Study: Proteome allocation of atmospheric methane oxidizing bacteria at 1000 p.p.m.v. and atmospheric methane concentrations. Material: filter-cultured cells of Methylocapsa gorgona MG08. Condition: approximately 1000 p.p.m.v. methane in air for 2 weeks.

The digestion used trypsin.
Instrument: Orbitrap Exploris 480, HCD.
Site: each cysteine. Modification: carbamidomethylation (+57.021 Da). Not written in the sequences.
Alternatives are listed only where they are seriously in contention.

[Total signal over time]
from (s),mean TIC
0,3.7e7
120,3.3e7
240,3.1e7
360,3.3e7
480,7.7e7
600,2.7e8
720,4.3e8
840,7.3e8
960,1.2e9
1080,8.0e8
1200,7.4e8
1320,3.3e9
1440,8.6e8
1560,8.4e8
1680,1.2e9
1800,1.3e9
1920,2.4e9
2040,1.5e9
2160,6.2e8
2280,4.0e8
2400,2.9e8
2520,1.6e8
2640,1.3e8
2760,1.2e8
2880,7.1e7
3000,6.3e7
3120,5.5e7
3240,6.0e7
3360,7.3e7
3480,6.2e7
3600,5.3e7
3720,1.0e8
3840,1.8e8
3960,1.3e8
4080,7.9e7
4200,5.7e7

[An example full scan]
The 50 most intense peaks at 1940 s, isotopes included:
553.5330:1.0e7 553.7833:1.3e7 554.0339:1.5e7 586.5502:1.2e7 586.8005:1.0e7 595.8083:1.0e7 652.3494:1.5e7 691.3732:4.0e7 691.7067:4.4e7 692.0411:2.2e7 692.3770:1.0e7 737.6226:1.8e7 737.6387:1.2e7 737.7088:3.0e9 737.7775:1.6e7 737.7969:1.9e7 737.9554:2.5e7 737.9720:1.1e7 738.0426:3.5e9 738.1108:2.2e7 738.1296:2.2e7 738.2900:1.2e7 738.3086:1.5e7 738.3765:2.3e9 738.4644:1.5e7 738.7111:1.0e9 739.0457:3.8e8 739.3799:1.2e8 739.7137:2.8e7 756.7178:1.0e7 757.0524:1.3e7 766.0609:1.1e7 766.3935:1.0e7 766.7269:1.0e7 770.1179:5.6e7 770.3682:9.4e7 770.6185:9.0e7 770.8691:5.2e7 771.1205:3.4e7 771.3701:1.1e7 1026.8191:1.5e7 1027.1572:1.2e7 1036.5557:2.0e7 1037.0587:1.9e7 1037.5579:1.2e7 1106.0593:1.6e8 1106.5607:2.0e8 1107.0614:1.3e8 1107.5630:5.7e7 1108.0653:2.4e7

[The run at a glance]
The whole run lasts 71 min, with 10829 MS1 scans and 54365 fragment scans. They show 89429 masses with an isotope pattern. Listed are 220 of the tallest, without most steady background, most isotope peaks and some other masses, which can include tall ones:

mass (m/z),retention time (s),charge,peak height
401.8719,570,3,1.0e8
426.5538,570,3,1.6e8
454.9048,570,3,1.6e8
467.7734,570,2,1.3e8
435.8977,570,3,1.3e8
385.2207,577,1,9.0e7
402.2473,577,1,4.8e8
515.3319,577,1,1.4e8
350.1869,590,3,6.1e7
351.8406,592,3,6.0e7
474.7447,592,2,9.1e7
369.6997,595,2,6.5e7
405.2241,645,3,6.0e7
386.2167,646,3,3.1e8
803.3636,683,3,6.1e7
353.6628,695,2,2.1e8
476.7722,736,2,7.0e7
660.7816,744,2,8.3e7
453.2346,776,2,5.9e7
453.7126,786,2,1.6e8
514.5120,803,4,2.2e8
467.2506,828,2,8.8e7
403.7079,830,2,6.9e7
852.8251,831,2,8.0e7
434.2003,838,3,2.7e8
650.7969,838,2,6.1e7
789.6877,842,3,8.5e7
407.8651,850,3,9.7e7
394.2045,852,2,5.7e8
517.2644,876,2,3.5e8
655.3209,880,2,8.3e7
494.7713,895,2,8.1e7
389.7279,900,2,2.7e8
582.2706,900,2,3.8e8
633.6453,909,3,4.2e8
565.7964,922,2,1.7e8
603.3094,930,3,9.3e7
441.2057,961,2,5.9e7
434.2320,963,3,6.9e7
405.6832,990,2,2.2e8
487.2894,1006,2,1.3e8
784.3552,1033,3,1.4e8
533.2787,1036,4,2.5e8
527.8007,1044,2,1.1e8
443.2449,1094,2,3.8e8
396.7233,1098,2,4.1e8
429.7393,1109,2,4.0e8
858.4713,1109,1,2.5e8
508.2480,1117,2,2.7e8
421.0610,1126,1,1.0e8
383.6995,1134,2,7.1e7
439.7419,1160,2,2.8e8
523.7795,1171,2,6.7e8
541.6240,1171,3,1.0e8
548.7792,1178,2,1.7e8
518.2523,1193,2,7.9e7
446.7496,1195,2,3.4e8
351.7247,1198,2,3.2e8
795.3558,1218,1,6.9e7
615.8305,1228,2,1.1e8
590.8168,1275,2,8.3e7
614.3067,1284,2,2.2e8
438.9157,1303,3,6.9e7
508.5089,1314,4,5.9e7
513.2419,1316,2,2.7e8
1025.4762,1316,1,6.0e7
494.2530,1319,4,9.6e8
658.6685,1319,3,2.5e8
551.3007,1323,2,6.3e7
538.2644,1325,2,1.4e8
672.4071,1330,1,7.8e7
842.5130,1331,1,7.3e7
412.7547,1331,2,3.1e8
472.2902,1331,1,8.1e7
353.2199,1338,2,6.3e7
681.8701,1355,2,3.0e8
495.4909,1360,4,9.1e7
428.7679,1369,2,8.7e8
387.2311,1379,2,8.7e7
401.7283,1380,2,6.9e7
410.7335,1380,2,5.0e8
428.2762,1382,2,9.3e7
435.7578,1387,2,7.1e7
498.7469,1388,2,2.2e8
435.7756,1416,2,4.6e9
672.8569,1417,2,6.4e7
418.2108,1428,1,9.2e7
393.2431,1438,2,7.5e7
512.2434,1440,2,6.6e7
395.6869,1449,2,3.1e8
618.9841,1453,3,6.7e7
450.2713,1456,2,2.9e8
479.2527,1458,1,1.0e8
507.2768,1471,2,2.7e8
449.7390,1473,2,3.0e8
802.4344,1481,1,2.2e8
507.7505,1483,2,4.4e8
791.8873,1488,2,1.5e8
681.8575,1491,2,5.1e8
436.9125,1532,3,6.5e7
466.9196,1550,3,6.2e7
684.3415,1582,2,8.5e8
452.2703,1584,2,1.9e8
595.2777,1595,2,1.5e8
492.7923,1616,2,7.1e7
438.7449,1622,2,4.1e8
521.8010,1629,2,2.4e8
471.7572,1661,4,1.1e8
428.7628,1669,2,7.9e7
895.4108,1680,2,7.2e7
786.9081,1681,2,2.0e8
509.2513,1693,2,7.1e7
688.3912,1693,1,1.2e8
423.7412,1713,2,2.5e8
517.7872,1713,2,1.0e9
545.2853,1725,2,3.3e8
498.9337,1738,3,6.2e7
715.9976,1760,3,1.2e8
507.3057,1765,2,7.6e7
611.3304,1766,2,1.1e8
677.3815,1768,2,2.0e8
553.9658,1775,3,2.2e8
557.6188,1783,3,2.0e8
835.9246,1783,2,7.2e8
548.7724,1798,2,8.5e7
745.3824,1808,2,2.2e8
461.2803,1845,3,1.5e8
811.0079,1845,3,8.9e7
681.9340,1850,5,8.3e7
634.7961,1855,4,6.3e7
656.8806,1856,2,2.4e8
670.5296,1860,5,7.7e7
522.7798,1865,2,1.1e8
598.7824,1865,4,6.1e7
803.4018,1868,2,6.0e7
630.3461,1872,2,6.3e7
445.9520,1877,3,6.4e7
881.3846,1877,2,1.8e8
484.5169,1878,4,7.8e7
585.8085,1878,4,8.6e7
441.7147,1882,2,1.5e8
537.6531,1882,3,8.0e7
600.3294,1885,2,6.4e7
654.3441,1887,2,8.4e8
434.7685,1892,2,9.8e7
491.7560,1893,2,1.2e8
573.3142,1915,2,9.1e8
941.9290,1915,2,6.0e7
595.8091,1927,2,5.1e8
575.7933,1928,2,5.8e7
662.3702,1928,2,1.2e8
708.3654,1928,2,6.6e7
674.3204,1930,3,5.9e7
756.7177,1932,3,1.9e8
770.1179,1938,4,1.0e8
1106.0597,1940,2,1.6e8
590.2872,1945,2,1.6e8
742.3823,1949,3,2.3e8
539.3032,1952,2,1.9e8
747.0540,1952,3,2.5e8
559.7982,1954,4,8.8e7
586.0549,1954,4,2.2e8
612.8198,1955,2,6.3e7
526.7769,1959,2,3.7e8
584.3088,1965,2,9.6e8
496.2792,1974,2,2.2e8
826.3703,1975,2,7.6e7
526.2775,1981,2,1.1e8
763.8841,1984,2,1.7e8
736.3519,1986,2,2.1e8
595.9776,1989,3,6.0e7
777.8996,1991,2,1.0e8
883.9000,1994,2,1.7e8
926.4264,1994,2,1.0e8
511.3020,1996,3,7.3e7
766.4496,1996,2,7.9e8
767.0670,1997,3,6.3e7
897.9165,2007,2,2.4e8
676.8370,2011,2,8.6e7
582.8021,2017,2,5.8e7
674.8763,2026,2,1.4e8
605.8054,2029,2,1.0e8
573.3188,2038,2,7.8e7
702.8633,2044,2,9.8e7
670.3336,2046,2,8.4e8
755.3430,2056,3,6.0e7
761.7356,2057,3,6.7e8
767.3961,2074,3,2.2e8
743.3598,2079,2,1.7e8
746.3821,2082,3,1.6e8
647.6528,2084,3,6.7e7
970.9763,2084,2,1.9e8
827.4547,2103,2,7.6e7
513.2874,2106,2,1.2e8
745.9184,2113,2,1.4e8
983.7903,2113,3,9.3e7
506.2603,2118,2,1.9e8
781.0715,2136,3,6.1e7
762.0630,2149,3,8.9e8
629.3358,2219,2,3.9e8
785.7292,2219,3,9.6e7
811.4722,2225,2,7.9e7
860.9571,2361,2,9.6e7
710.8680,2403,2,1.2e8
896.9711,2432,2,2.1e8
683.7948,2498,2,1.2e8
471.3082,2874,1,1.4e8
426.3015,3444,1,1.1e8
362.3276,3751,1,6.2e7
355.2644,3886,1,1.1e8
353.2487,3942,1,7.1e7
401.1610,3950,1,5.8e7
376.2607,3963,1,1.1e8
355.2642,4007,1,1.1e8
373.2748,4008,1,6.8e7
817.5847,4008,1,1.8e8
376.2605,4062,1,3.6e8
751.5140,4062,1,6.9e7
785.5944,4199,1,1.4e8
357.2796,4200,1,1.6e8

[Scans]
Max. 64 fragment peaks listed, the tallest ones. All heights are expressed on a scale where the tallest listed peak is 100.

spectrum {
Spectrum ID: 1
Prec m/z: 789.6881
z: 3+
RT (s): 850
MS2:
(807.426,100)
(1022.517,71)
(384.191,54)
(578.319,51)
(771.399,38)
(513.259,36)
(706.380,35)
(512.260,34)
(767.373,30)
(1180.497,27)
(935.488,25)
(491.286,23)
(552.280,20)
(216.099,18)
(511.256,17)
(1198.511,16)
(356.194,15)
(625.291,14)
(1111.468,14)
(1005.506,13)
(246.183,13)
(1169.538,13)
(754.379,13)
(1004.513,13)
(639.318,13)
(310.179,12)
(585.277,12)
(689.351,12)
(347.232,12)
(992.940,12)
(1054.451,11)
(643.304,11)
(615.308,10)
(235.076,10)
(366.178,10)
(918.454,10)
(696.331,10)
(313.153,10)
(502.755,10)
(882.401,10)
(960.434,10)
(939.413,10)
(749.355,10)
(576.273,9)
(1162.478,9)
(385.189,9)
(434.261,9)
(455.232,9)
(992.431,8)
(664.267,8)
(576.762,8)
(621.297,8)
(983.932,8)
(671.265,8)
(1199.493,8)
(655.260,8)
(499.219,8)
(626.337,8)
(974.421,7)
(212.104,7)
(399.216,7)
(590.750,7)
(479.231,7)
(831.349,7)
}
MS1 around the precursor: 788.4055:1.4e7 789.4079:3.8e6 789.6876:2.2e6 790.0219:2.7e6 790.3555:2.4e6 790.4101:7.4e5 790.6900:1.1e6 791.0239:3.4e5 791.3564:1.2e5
Match: APNTPASGAN(deam)GDGSM(ox)SQTQSGSTVK (very high, 98%)
From: Protease 1 (P15636, Achromobacter lyticus), a common contaminant
Identified fragments:
246.183: y2
347.232: y3
434.261: y4
491.286: y5
578.319: y6
706.380: y7
807.426: y8
935.488: y9
1022.517: y10
1169.538: y11
585.277: y11^2+
992.431: y21^2+
384.191: b4
552.280: b6
639.318: b7
696.331: b8
767.373: b9
882.401: b10
939.413: b11
1054.451: b12
1111.468: b13
1198.511: b14
689.351: y7-NH3
918.454: y9-NH3
1004.513: y10-H2O
1005.506: y10-NH3
502.755: y10-H2O^2+
576.273: y11-H2O^2+
576.762: y11-NH3^2+
960.434: y21-CH4SO^2+
983.932: y21-NH3^2+
366.178: b4-H2O
621.297: b7-H2O
749.355: b9-H2O
1180.497: b14-H2O
356.194: a4
212.104: PN internal
216.099: NT internal
235.076: SM(ox) internal
313.153: PNT internal
499.219: PASGAN(deam) internal
992.940: y21^2+ isotope

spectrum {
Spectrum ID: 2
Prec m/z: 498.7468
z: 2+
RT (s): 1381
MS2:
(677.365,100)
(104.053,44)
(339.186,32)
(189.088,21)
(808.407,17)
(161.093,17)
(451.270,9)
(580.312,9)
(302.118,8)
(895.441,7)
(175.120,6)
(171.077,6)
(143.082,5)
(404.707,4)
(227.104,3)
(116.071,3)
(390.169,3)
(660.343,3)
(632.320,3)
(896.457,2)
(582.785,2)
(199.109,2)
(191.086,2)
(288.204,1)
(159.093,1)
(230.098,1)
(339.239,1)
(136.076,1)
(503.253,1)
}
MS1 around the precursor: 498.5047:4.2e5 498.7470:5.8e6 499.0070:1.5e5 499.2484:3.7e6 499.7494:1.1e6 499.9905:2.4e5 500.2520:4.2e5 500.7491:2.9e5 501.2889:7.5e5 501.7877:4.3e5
Match: TSMPEYIR (very high, 99%)
From: Methane/ammonia monooxygenase subunit A (SAMN05444581_107166, A0A1I3Z8P3)
Identified fragments:
175.120: y1
288.204: y2
451.270: y3
580.312: y4
677.365: y5
339.186: y5^2+
808.407: y6
404.707: y6^2+
895.441: y7
189.088: b2
660.343: y5-NH3
171.077: b2-H2O
302.118: b3-H2O
161.093: a2
199.109: PE-CO internal
227.104: PE internal
390.169: PEY internal
503.253: PEYI internal
104.053: immonium M
136.076: immonium Y

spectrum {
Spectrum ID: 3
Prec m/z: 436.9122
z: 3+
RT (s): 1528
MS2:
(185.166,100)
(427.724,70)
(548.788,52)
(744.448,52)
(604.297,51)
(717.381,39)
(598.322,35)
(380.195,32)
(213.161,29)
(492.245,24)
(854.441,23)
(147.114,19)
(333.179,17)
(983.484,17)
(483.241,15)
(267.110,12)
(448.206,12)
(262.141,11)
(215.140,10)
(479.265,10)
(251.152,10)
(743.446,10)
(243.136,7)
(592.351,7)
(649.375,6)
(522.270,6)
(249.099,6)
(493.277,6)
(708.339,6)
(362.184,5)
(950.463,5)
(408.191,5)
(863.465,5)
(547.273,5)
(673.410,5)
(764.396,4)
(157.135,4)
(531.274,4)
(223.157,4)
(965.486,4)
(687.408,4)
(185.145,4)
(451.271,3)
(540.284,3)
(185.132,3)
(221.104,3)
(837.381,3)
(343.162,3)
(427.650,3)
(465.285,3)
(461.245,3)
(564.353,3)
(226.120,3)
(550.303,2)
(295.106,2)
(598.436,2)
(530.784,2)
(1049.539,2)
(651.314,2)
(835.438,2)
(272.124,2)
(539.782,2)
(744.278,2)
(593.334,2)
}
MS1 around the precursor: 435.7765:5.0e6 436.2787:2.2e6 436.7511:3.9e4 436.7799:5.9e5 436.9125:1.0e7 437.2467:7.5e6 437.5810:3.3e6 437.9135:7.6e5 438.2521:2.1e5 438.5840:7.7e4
Match: IVIEHLGVDADK (very high, 99%)
From: Acyl carrier protein (acpP, A0A1I3WS03)
Identified fragments:
147.114: y1
262.141: y2
333.179: y3
448.206: y4
547.273: y5
604.297: y6
717.381: y7
854.441: y8
427.724: y8^2+
983.484: y9
492.245: y9^2+
548.788: y10^2+
598.322: y11^2+
213.161: b2
592.351: b5
483.241: y9-H2O^2+
539.782: y10-H2O^2+
744.448: b7-H2O
185.166: a2
564.353: a5
215.140: IE-CO internal
223.157: HL-CO internal
243.136: IE internal
249.099: EH-H2O internal
251.152: HL internal
267.110: EH internal
272.124: GVD internal
343.162: GVDA internal
362.184: IEH-H2O internal
380.195: IEH internal
479.265: VIEH internal
493.277: IEHL internal

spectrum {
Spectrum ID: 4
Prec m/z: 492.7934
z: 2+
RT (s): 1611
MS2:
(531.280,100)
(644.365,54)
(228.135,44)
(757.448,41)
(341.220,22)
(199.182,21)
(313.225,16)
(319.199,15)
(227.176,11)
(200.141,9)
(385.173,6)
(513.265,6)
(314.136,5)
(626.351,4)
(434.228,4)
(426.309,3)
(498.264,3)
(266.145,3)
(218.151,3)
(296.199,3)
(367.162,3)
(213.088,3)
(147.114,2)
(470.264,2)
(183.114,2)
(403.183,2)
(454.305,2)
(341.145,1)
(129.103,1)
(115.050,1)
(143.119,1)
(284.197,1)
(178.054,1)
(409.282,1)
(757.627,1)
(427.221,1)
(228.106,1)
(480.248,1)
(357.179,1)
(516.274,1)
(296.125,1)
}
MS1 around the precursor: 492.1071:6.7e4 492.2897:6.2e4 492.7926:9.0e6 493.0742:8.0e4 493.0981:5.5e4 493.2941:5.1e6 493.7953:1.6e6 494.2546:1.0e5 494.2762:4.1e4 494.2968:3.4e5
Match: GGIIIPDTAK (very high, 99%)
From: Co-chaperonin GroES (groES, A0A3G8M9Q0, Methylocystis rosea)
Identified fragments:
147.114: y1
218.151: y2
319.199: y3
434.228: y4
531.280: y5
266.145: y5^2+
644.365: y6
757.448: y7
115.050: b2
228.135: b3
341.220: b4
454.305: b5
129.103: y1-H2O
513.265: y5-H2O
626.351: y6-H2O
200.141: a3
313.225: a4
426.309: a5
199.182: II-CO internal
213.088: PD internal
227.176: II internal
284.197: GII internal
296.125: PDT-H2O internal
314.136: PDT internal
385.173: PDTA internal
427.221: IPDT internal

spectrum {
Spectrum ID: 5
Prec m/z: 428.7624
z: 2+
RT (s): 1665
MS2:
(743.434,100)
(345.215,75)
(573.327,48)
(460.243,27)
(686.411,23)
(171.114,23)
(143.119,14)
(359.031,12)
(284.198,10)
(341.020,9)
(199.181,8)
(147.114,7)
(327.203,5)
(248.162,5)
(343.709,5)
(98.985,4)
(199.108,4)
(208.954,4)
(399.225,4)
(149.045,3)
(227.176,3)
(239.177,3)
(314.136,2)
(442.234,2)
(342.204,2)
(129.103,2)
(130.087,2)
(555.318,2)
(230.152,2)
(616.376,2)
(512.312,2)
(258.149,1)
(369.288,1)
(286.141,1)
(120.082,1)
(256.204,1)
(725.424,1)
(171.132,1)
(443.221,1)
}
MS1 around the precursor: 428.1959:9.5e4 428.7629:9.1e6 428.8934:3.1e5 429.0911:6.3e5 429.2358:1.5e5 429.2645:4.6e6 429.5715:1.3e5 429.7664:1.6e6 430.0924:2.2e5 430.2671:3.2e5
Match: LGIIDPTK (very high, 99%)
From: Chaperonin GroEL (groEL, A0A1I3WV62)
Identified fragments:
147.114: y1
248.162: y2
345.215: y3
460.243: y4
573.327: y5
686.411: y6
343.709: y6^2+
743.434: y7
171.114: b2
284.198: b3
512.312: b5
129.103: y1-H2O
130.087: y1-NH3
230.152: y2-H2O
327.203: y3-H2O
442.234: y4-H2O
443.221: y4-NH3
555.318: y5-H2O
725.424: y7-H2O
143.119: a2
256.204: a3
199.108: PT internal
199.181: II-CO internal
227.176: II internal
314.136: DPT internal
342.204: IID internal
399.225: GIID internal

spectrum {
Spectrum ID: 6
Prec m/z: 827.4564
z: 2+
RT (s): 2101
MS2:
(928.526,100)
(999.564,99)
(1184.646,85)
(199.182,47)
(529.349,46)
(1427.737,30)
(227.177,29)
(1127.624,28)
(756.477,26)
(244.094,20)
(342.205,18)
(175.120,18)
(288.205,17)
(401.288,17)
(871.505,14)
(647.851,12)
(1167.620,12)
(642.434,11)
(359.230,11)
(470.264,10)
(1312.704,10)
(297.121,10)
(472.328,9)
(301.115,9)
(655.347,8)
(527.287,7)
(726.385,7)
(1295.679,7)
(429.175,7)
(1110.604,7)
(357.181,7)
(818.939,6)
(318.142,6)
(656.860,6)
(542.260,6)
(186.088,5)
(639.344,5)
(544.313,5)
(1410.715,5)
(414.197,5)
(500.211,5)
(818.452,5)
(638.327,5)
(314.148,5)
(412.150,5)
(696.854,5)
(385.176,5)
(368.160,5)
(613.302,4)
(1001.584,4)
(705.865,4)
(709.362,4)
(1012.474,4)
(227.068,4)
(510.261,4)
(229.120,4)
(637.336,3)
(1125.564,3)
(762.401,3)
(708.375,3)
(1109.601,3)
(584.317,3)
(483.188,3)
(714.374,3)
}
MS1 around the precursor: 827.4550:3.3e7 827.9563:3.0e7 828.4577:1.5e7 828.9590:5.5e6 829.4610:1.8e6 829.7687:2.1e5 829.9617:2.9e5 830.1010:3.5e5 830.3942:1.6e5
Match: LLDQGQAGDNIGALLR (very high, 99%)
From: Elongation factor Tu (tuf, A0A1I3YCY5)
Identified fragments:
175.120: y1
288.205: y2
401.288: y3
472.328: y4
529.349: y5
642.434: y6
756.477: y7
871.505: y8
928.526: y9
999.564: y10
1127.624: y11
1184.646: y12
1312.704: y13
656.860: y13^2+
1427.737: y14
714.374: y14^2+
227.177: b2
342.205: b3
470.264: b4
527.287: b5
655.347: b6
726.385: b7
1012.474: b10
1125.564: b11
1110.604: y11-NH3
1167.620: y12-NH3
584.317: y12-NH3^2+
1295.679: y13-NH3
647.851: y13-H2O^2+
1410.715: y14-NH3
762.401: y15-NH3^2+
510.261: b5-NH3
637.336: b6-H2O
708.375: b7-H2O
709.362: b7-NH3
199.182: a2
818.452: parent-H2O^2+
818.939: parent-NH3^2+
186.088: QG internal
229.120: LD internal
244.094: DQ internal
301.115: DQG internal
314.148: QGQ internal
357.181: LDQ internal
429.175: DQGQ internal

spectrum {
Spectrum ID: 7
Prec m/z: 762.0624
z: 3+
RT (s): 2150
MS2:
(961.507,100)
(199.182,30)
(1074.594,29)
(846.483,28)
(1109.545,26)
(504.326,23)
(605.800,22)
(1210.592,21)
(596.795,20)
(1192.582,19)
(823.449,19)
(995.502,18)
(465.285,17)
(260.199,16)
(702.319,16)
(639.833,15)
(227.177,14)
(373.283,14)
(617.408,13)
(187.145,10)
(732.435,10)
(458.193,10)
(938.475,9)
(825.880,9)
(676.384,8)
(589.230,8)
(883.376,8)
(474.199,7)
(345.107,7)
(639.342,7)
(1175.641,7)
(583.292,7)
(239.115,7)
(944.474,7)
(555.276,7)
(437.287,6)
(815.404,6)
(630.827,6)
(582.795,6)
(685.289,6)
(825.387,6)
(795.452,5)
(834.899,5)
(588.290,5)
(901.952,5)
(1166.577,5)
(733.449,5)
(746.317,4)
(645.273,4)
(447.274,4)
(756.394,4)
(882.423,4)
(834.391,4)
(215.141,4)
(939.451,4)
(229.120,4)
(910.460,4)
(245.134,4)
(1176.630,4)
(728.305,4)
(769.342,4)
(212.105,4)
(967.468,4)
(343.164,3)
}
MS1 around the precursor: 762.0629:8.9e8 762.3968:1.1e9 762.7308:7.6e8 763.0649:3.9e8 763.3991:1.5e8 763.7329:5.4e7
Match: IITHPNFN(deam)GNTLDNDIMLIK (very high, 99%)
From: Trypsin (P00761, Sus scrofa), a common contaminant
Identified fragments:
260.199: y2
373.283: y3
187.145: y3^2+
504.326: y4
617.408: y5
732.435: y6
846.483: y7
961.507: y8
1074.594: y9
1175.641: y10
910.460: y16^2+
227.177: b2
465.285: b4
676.384: b6
823.449: b7
938.475: b8
995.502: b9
1109.545: b10
555.276: b10^2+
1210.592: b11
605.800: b11^2+
834.391: b15^2+
944.474: y8-NH3
447.274: b4-H2O
1192.582: b11-H2O
596.795: b11-H2O^2+
825.387: b15-H2O^2+
825.880: b15-NH3^2+
882.423: b16-NH3^2+
199.182: a2
437.287: a4
795.452: a7
756.394: parent-NH3^3+
212.105: PN internal
215.141: IT internal
229.120: LD internal
239.115: TH internal
245.134: IM internal
343.164: LDN internal
345.107: DND internal
458.193: LDND internal
474.199: PNFN(deam) internal
834.899: b15^2+ isotope

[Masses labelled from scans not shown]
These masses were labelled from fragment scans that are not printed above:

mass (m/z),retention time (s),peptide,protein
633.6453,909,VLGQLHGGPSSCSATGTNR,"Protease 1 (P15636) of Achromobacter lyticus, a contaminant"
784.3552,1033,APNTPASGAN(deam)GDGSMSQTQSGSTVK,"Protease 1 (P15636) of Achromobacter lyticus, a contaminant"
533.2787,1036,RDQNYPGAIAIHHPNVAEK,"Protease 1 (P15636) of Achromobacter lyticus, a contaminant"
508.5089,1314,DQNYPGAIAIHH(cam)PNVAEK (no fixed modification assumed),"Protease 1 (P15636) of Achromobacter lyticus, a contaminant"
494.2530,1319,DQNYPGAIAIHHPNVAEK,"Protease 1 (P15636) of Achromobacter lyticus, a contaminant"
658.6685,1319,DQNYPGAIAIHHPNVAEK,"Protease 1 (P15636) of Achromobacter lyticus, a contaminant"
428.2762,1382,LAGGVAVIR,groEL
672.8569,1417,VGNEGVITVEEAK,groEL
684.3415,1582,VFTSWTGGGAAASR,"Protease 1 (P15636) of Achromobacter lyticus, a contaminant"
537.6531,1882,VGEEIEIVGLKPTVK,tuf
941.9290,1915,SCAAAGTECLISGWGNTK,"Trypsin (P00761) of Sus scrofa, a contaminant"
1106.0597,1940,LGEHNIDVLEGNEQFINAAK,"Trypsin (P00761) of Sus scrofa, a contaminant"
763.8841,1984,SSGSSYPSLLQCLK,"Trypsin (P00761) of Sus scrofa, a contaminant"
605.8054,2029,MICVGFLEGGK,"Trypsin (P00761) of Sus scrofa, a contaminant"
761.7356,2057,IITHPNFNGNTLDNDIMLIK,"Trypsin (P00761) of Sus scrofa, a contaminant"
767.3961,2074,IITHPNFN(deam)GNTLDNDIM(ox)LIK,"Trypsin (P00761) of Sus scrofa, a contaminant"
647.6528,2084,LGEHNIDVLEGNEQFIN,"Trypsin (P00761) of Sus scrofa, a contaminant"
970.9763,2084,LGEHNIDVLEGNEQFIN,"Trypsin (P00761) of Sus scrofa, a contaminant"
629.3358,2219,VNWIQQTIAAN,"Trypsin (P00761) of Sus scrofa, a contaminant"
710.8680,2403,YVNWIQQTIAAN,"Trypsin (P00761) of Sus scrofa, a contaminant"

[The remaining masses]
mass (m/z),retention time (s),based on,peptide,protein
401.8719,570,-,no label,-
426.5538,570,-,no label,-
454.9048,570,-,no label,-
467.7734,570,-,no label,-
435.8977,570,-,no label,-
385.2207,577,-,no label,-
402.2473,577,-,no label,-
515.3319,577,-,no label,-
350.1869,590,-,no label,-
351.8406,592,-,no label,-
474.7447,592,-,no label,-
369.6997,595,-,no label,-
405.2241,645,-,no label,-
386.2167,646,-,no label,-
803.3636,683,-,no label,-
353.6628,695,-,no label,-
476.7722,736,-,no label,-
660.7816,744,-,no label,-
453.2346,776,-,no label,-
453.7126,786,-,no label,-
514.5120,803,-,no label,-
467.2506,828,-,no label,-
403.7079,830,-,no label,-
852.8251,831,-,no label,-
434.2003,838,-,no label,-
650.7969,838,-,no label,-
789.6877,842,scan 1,APNTPASGAN(deam)GDGSM(ox)SQTQSGSTVK,"Protease 1 (P15636) of Achromobacter lyticus, a contaminant"
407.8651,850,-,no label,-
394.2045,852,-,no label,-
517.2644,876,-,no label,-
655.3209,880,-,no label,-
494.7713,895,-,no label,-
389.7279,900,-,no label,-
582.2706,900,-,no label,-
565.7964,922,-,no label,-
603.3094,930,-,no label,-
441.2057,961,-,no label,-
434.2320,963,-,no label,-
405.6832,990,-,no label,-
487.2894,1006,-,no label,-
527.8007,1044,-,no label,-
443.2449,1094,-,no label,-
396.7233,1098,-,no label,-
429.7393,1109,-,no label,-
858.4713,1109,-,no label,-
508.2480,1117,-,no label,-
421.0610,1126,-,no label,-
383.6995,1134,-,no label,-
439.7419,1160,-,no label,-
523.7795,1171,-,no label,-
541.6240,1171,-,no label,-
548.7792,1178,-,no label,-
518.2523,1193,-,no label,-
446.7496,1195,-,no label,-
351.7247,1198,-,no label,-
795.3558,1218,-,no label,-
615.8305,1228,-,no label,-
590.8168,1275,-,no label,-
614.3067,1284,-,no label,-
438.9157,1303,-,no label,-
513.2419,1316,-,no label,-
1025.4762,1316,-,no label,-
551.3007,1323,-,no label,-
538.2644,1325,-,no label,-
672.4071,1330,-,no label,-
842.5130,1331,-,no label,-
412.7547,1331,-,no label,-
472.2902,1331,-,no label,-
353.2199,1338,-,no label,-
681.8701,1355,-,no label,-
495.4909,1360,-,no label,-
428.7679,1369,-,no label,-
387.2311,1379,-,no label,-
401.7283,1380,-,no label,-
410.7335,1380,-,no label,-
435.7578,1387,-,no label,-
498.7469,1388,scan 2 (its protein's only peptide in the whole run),TSMPEYIR,Methane/ammonia monooxygenase subunit A (A0A1I3Z8P3) (rests on one peptide)
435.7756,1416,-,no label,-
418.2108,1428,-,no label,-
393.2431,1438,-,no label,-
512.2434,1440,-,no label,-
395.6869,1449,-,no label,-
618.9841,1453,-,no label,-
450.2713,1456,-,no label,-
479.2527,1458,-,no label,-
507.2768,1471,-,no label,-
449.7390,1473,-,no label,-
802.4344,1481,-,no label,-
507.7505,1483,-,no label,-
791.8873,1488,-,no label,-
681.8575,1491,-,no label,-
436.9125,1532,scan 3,IVIEHLGVDADK,acpP
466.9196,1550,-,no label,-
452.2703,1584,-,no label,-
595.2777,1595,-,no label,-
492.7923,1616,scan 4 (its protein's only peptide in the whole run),GGIIIPDTAK,groES (rests on one peptide)
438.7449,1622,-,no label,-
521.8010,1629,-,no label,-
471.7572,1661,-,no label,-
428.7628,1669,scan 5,LGIIDPTK,groEL
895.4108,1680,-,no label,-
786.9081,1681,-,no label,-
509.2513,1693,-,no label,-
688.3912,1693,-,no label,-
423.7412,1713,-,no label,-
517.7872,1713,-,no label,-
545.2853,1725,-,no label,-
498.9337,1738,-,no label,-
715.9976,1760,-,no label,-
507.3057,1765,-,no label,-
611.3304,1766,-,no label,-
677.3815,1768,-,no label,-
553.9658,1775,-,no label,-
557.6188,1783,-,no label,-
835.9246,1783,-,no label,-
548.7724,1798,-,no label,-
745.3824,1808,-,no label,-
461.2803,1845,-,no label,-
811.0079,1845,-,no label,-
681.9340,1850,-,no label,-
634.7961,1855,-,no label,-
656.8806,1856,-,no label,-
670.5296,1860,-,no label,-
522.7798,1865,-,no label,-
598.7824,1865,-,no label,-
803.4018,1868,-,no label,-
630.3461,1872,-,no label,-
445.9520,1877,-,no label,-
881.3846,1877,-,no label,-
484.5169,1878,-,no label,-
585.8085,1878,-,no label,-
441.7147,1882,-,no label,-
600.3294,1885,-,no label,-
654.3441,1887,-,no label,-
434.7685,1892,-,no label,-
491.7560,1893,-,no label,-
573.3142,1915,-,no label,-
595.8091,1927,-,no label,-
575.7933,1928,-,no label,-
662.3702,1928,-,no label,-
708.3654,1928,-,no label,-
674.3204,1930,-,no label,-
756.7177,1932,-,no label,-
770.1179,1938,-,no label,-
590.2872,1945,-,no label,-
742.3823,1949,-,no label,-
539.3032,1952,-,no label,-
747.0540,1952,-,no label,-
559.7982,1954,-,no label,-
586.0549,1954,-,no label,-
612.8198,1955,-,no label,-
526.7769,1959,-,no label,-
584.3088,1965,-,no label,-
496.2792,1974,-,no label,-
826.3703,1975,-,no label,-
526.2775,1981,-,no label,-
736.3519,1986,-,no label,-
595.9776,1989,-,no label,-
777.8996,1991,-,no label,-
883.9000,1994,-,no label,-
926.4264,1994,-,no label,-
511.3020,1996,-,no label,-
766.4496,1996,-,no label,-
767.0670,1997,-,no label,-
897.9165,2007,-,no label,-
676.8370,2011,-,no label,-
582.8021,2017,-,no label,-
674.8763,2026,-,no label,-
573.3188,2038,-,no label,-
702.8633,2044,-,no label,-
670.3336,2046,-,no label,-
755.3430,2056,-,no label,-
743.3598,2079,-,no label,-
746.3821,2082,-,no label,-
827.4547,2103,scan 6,LLDQGQAGDNIGALLR,tuf
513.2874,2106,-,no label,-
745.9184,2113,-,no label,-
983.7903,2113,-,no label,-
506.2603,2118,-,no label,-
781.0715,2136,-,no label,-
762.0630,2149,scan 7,IITHPNFN(deam)GNTLDNDIMLIK,"Trypsin (P00761) of Sus scrofa, a contaminant"
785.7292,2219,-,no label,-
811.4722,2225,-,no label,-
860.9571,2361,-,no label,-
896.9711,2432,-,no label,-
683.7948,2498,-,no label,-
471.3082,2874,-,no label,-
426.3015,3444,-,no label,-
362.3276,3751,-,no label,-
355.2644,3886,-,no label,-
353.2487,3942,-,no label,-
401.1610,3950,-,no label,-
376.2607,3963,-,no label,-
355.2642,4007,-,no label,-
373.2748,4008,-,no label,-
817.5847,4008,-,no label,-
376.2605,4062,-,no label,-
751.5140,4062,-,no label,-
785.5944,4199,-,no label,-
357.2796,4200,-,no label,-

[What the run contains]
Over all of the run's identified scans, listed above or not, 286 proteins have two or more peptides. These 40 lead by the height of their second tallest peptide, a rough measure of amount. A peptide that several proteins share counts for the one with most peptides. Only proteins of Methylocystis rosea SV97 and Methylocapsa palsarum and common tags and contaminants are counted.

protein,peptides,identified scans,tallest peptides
"Trypsin (P00761, Sus scrofa), a common contaminant",44,110,5.3e9 3.0e9 2.1e9
"Protease 1 (P15636, Achromobacter lyticus), a common contaminant",45,117,9.6e8 8.5e8 4.2e8
"Chaperonin GroEL (groEL, A0A1I3WV62)",16,32,9.3e7 7.9e7 6.4e7
"Elongation factor Tu (tuf, A0A1I3YCY5)",28,47,8.0e7 7.6e7 5.2e7
"Cold shock protein (Beta-ribbon, CspA family) (SAMN05444581_107153, A0A1I3Z8H8)",2,7,5.0e7 4.4e7
"Serine--glyoxylate aminotransferase (SAMN05444581_10176, A0A1I3VS56)",8,12,7.2e7 3.7e7 4.2e6
"ATP synthase subunit beta (atpD, A0A1I4AJR2)",19,29,3.6e7 3.4e7 3.3e7
"ATP synthase subunit alpha (atpA, A0A1I4AJJ0)",17,24,5.6e7 3.0e7 2.3e7
"Amino acid adenylation domain-containing protein (SAMN05444581_101402, A0A1I3W7L2)",9,9,2.7e7 2.6e7 2.5e7
"Chaperone protein DnaK (dnaK, A0A1I3XVD7)",16,24,2.7e7 2.3e7 1.9e7
"Alkyl hydroperoxide reductase subunit AhpC (Peroxiredoxin) (SAMN05444581_10852, A0A1I3ZMN5)",8,13,3.6e7 2.2e7 2.0e7
"Carbonic anhydrase (SAMN05444581_10523, A0A1I3Y7A1)",6,9,2.7e7 1.9e7 9.9e6
"Invasion protein IalB, involved in pathogenesis (SAMN05444581_101522, A0A1I3WDN0)",2,3,4.3e7 1.9e7
"Glycerate dehydrogenase (SAMN05444581_10175, A0A1I3VVR1)",5,8,2.1e7 1.7e7 1.3e7
"Large ribosomal subunit protein bL12 (rplL, A0A1I3WW34)",3,6,2.8e7 1.7e7 1.3e6
"SWIB/MDM2 domain-containing protein (SAMN05444581_107106, A0A1I3Z7E2)",4,4,2.9e7 1.7e7 1.6e7
"Methionine adenosyltransferase (SAMN05444581_107118, A0A1I3Z831)",9,12,2.3e7 1.6e7 1.4e7
"Beta-methylmalyl-CoA/L-malyl-CoA lyase (SAMN05444581_10182, A0A1I3VTP8)",8,11,1.7e7 1.6e7 1.3e7
"Keratin, type II cytoskeletal 1 (KRT1, P04264, Homo sapiens), a common contaminant",21,29,2.2e7 1.5e7 1.2e7
"Polyribonucleotide nucleotidyltransferase (pnp, A0A1I3VZN9)",13,14,1.5e7 1.4e7 1.0e7
"Glutamine synthetase (SAMN05444581_102241, A0A1I3WYH2)",12,18,4.2e7 1.3e7 1.1e7
"Isocitrate lyase (SAMN05444581_10941, A0A1I4A1R9)",11,15,1.8e7 1.3e7 1.1e7
"Carboxyl-terminal processing protease (SAMN05444581_10521, A0A1I3Y6W3)",6,7,1.4e7 1.3e7 1.1e7
"30S ribosomal protein S1 (SAMN05444581_10513, A0A1I3Y6V7)",11,15,1.4e7 1.2e7 1.2e7
"Peptidyl-prolyl cis-trans isomerase (SAMN05444581_11856, A0A1I4C5F7)",6,13,1.6e7 1.2e7 1.0e7
"Adenosylhomocysteinase (ahcY, A0A1I3XGZ6)",10,12,1.2e7 1.2e7 1.1e7
"Enolase (eno, A0A1I3YA65)",8,12,1.4e7 1.2e7 5.7e6
"Small ribosomal subunit protein uS2 (rpsB, A0A1I3XUA9)",8,10,1.3e7 1.2e7 1.0e7
"Large ribosomal subunit protein uL10 (rplJ, A0A1I3WW28)",5,5,1.6e7 1.2e7 1.1e7
"Keratin, type I cytoskeletal 10 (KRT10, P13645, Homo sapiens), a common contaminant",16,22,1.3e7 1.1e7 6.0e6
"K(+)-insensitive pyrophosphate-energized proton pump (hppA, A0A1I3Y6Y5)",7,8,1.1e7 1.1e7 9.5e6
"Formate--tetrahydrofolate ligase (fhs, A0A1I3VSQ1)",6,8,1.5e7 1.1e7 1.0e7
"Succinate--CoA ligase [ADP-forming] subunit beta (sucC, A0A1I3VSQ4)",6,7,1.4e7 1.1e7 4.7e6
"Serine hydroxymethyltransferase (glyA, A0A3G8M4P7, Methylocystis rosea)",4,4,2.0e7 1.1e7 1.9e6
"Large ribosomal subunit protein uL5 (rplE, A0A1I3YBV9)",3,3,2.1e7 1.1e7 3.5e6
"Ketol-acid reductoisomerase (NADP(+)) (ilvC, A0A1I3XDG5)",3,4,1.1e7 1.0e7 6.3e5
"Polyribonucleotide nucleotidyltransferase (pnp, A0ABX6EIL4, Methylocystis rosea)",2,3,2.1e7 1.0e7
"Serine hydroxymethyltransferase (glyA, A0A1I3W5L3)",3,4,1.6e7 9.4e6 2.7e6
"DNA-directed RNA polymerase subunit beta' (rpoC, A0A1I3WW11)",27,31,9.2e6 9.1e6 8.3e6
"Large ribosomal subunit protein bL17 (rplQ, A0A1I3W858)",3,4,9.6e6 8.9e6 4.6e6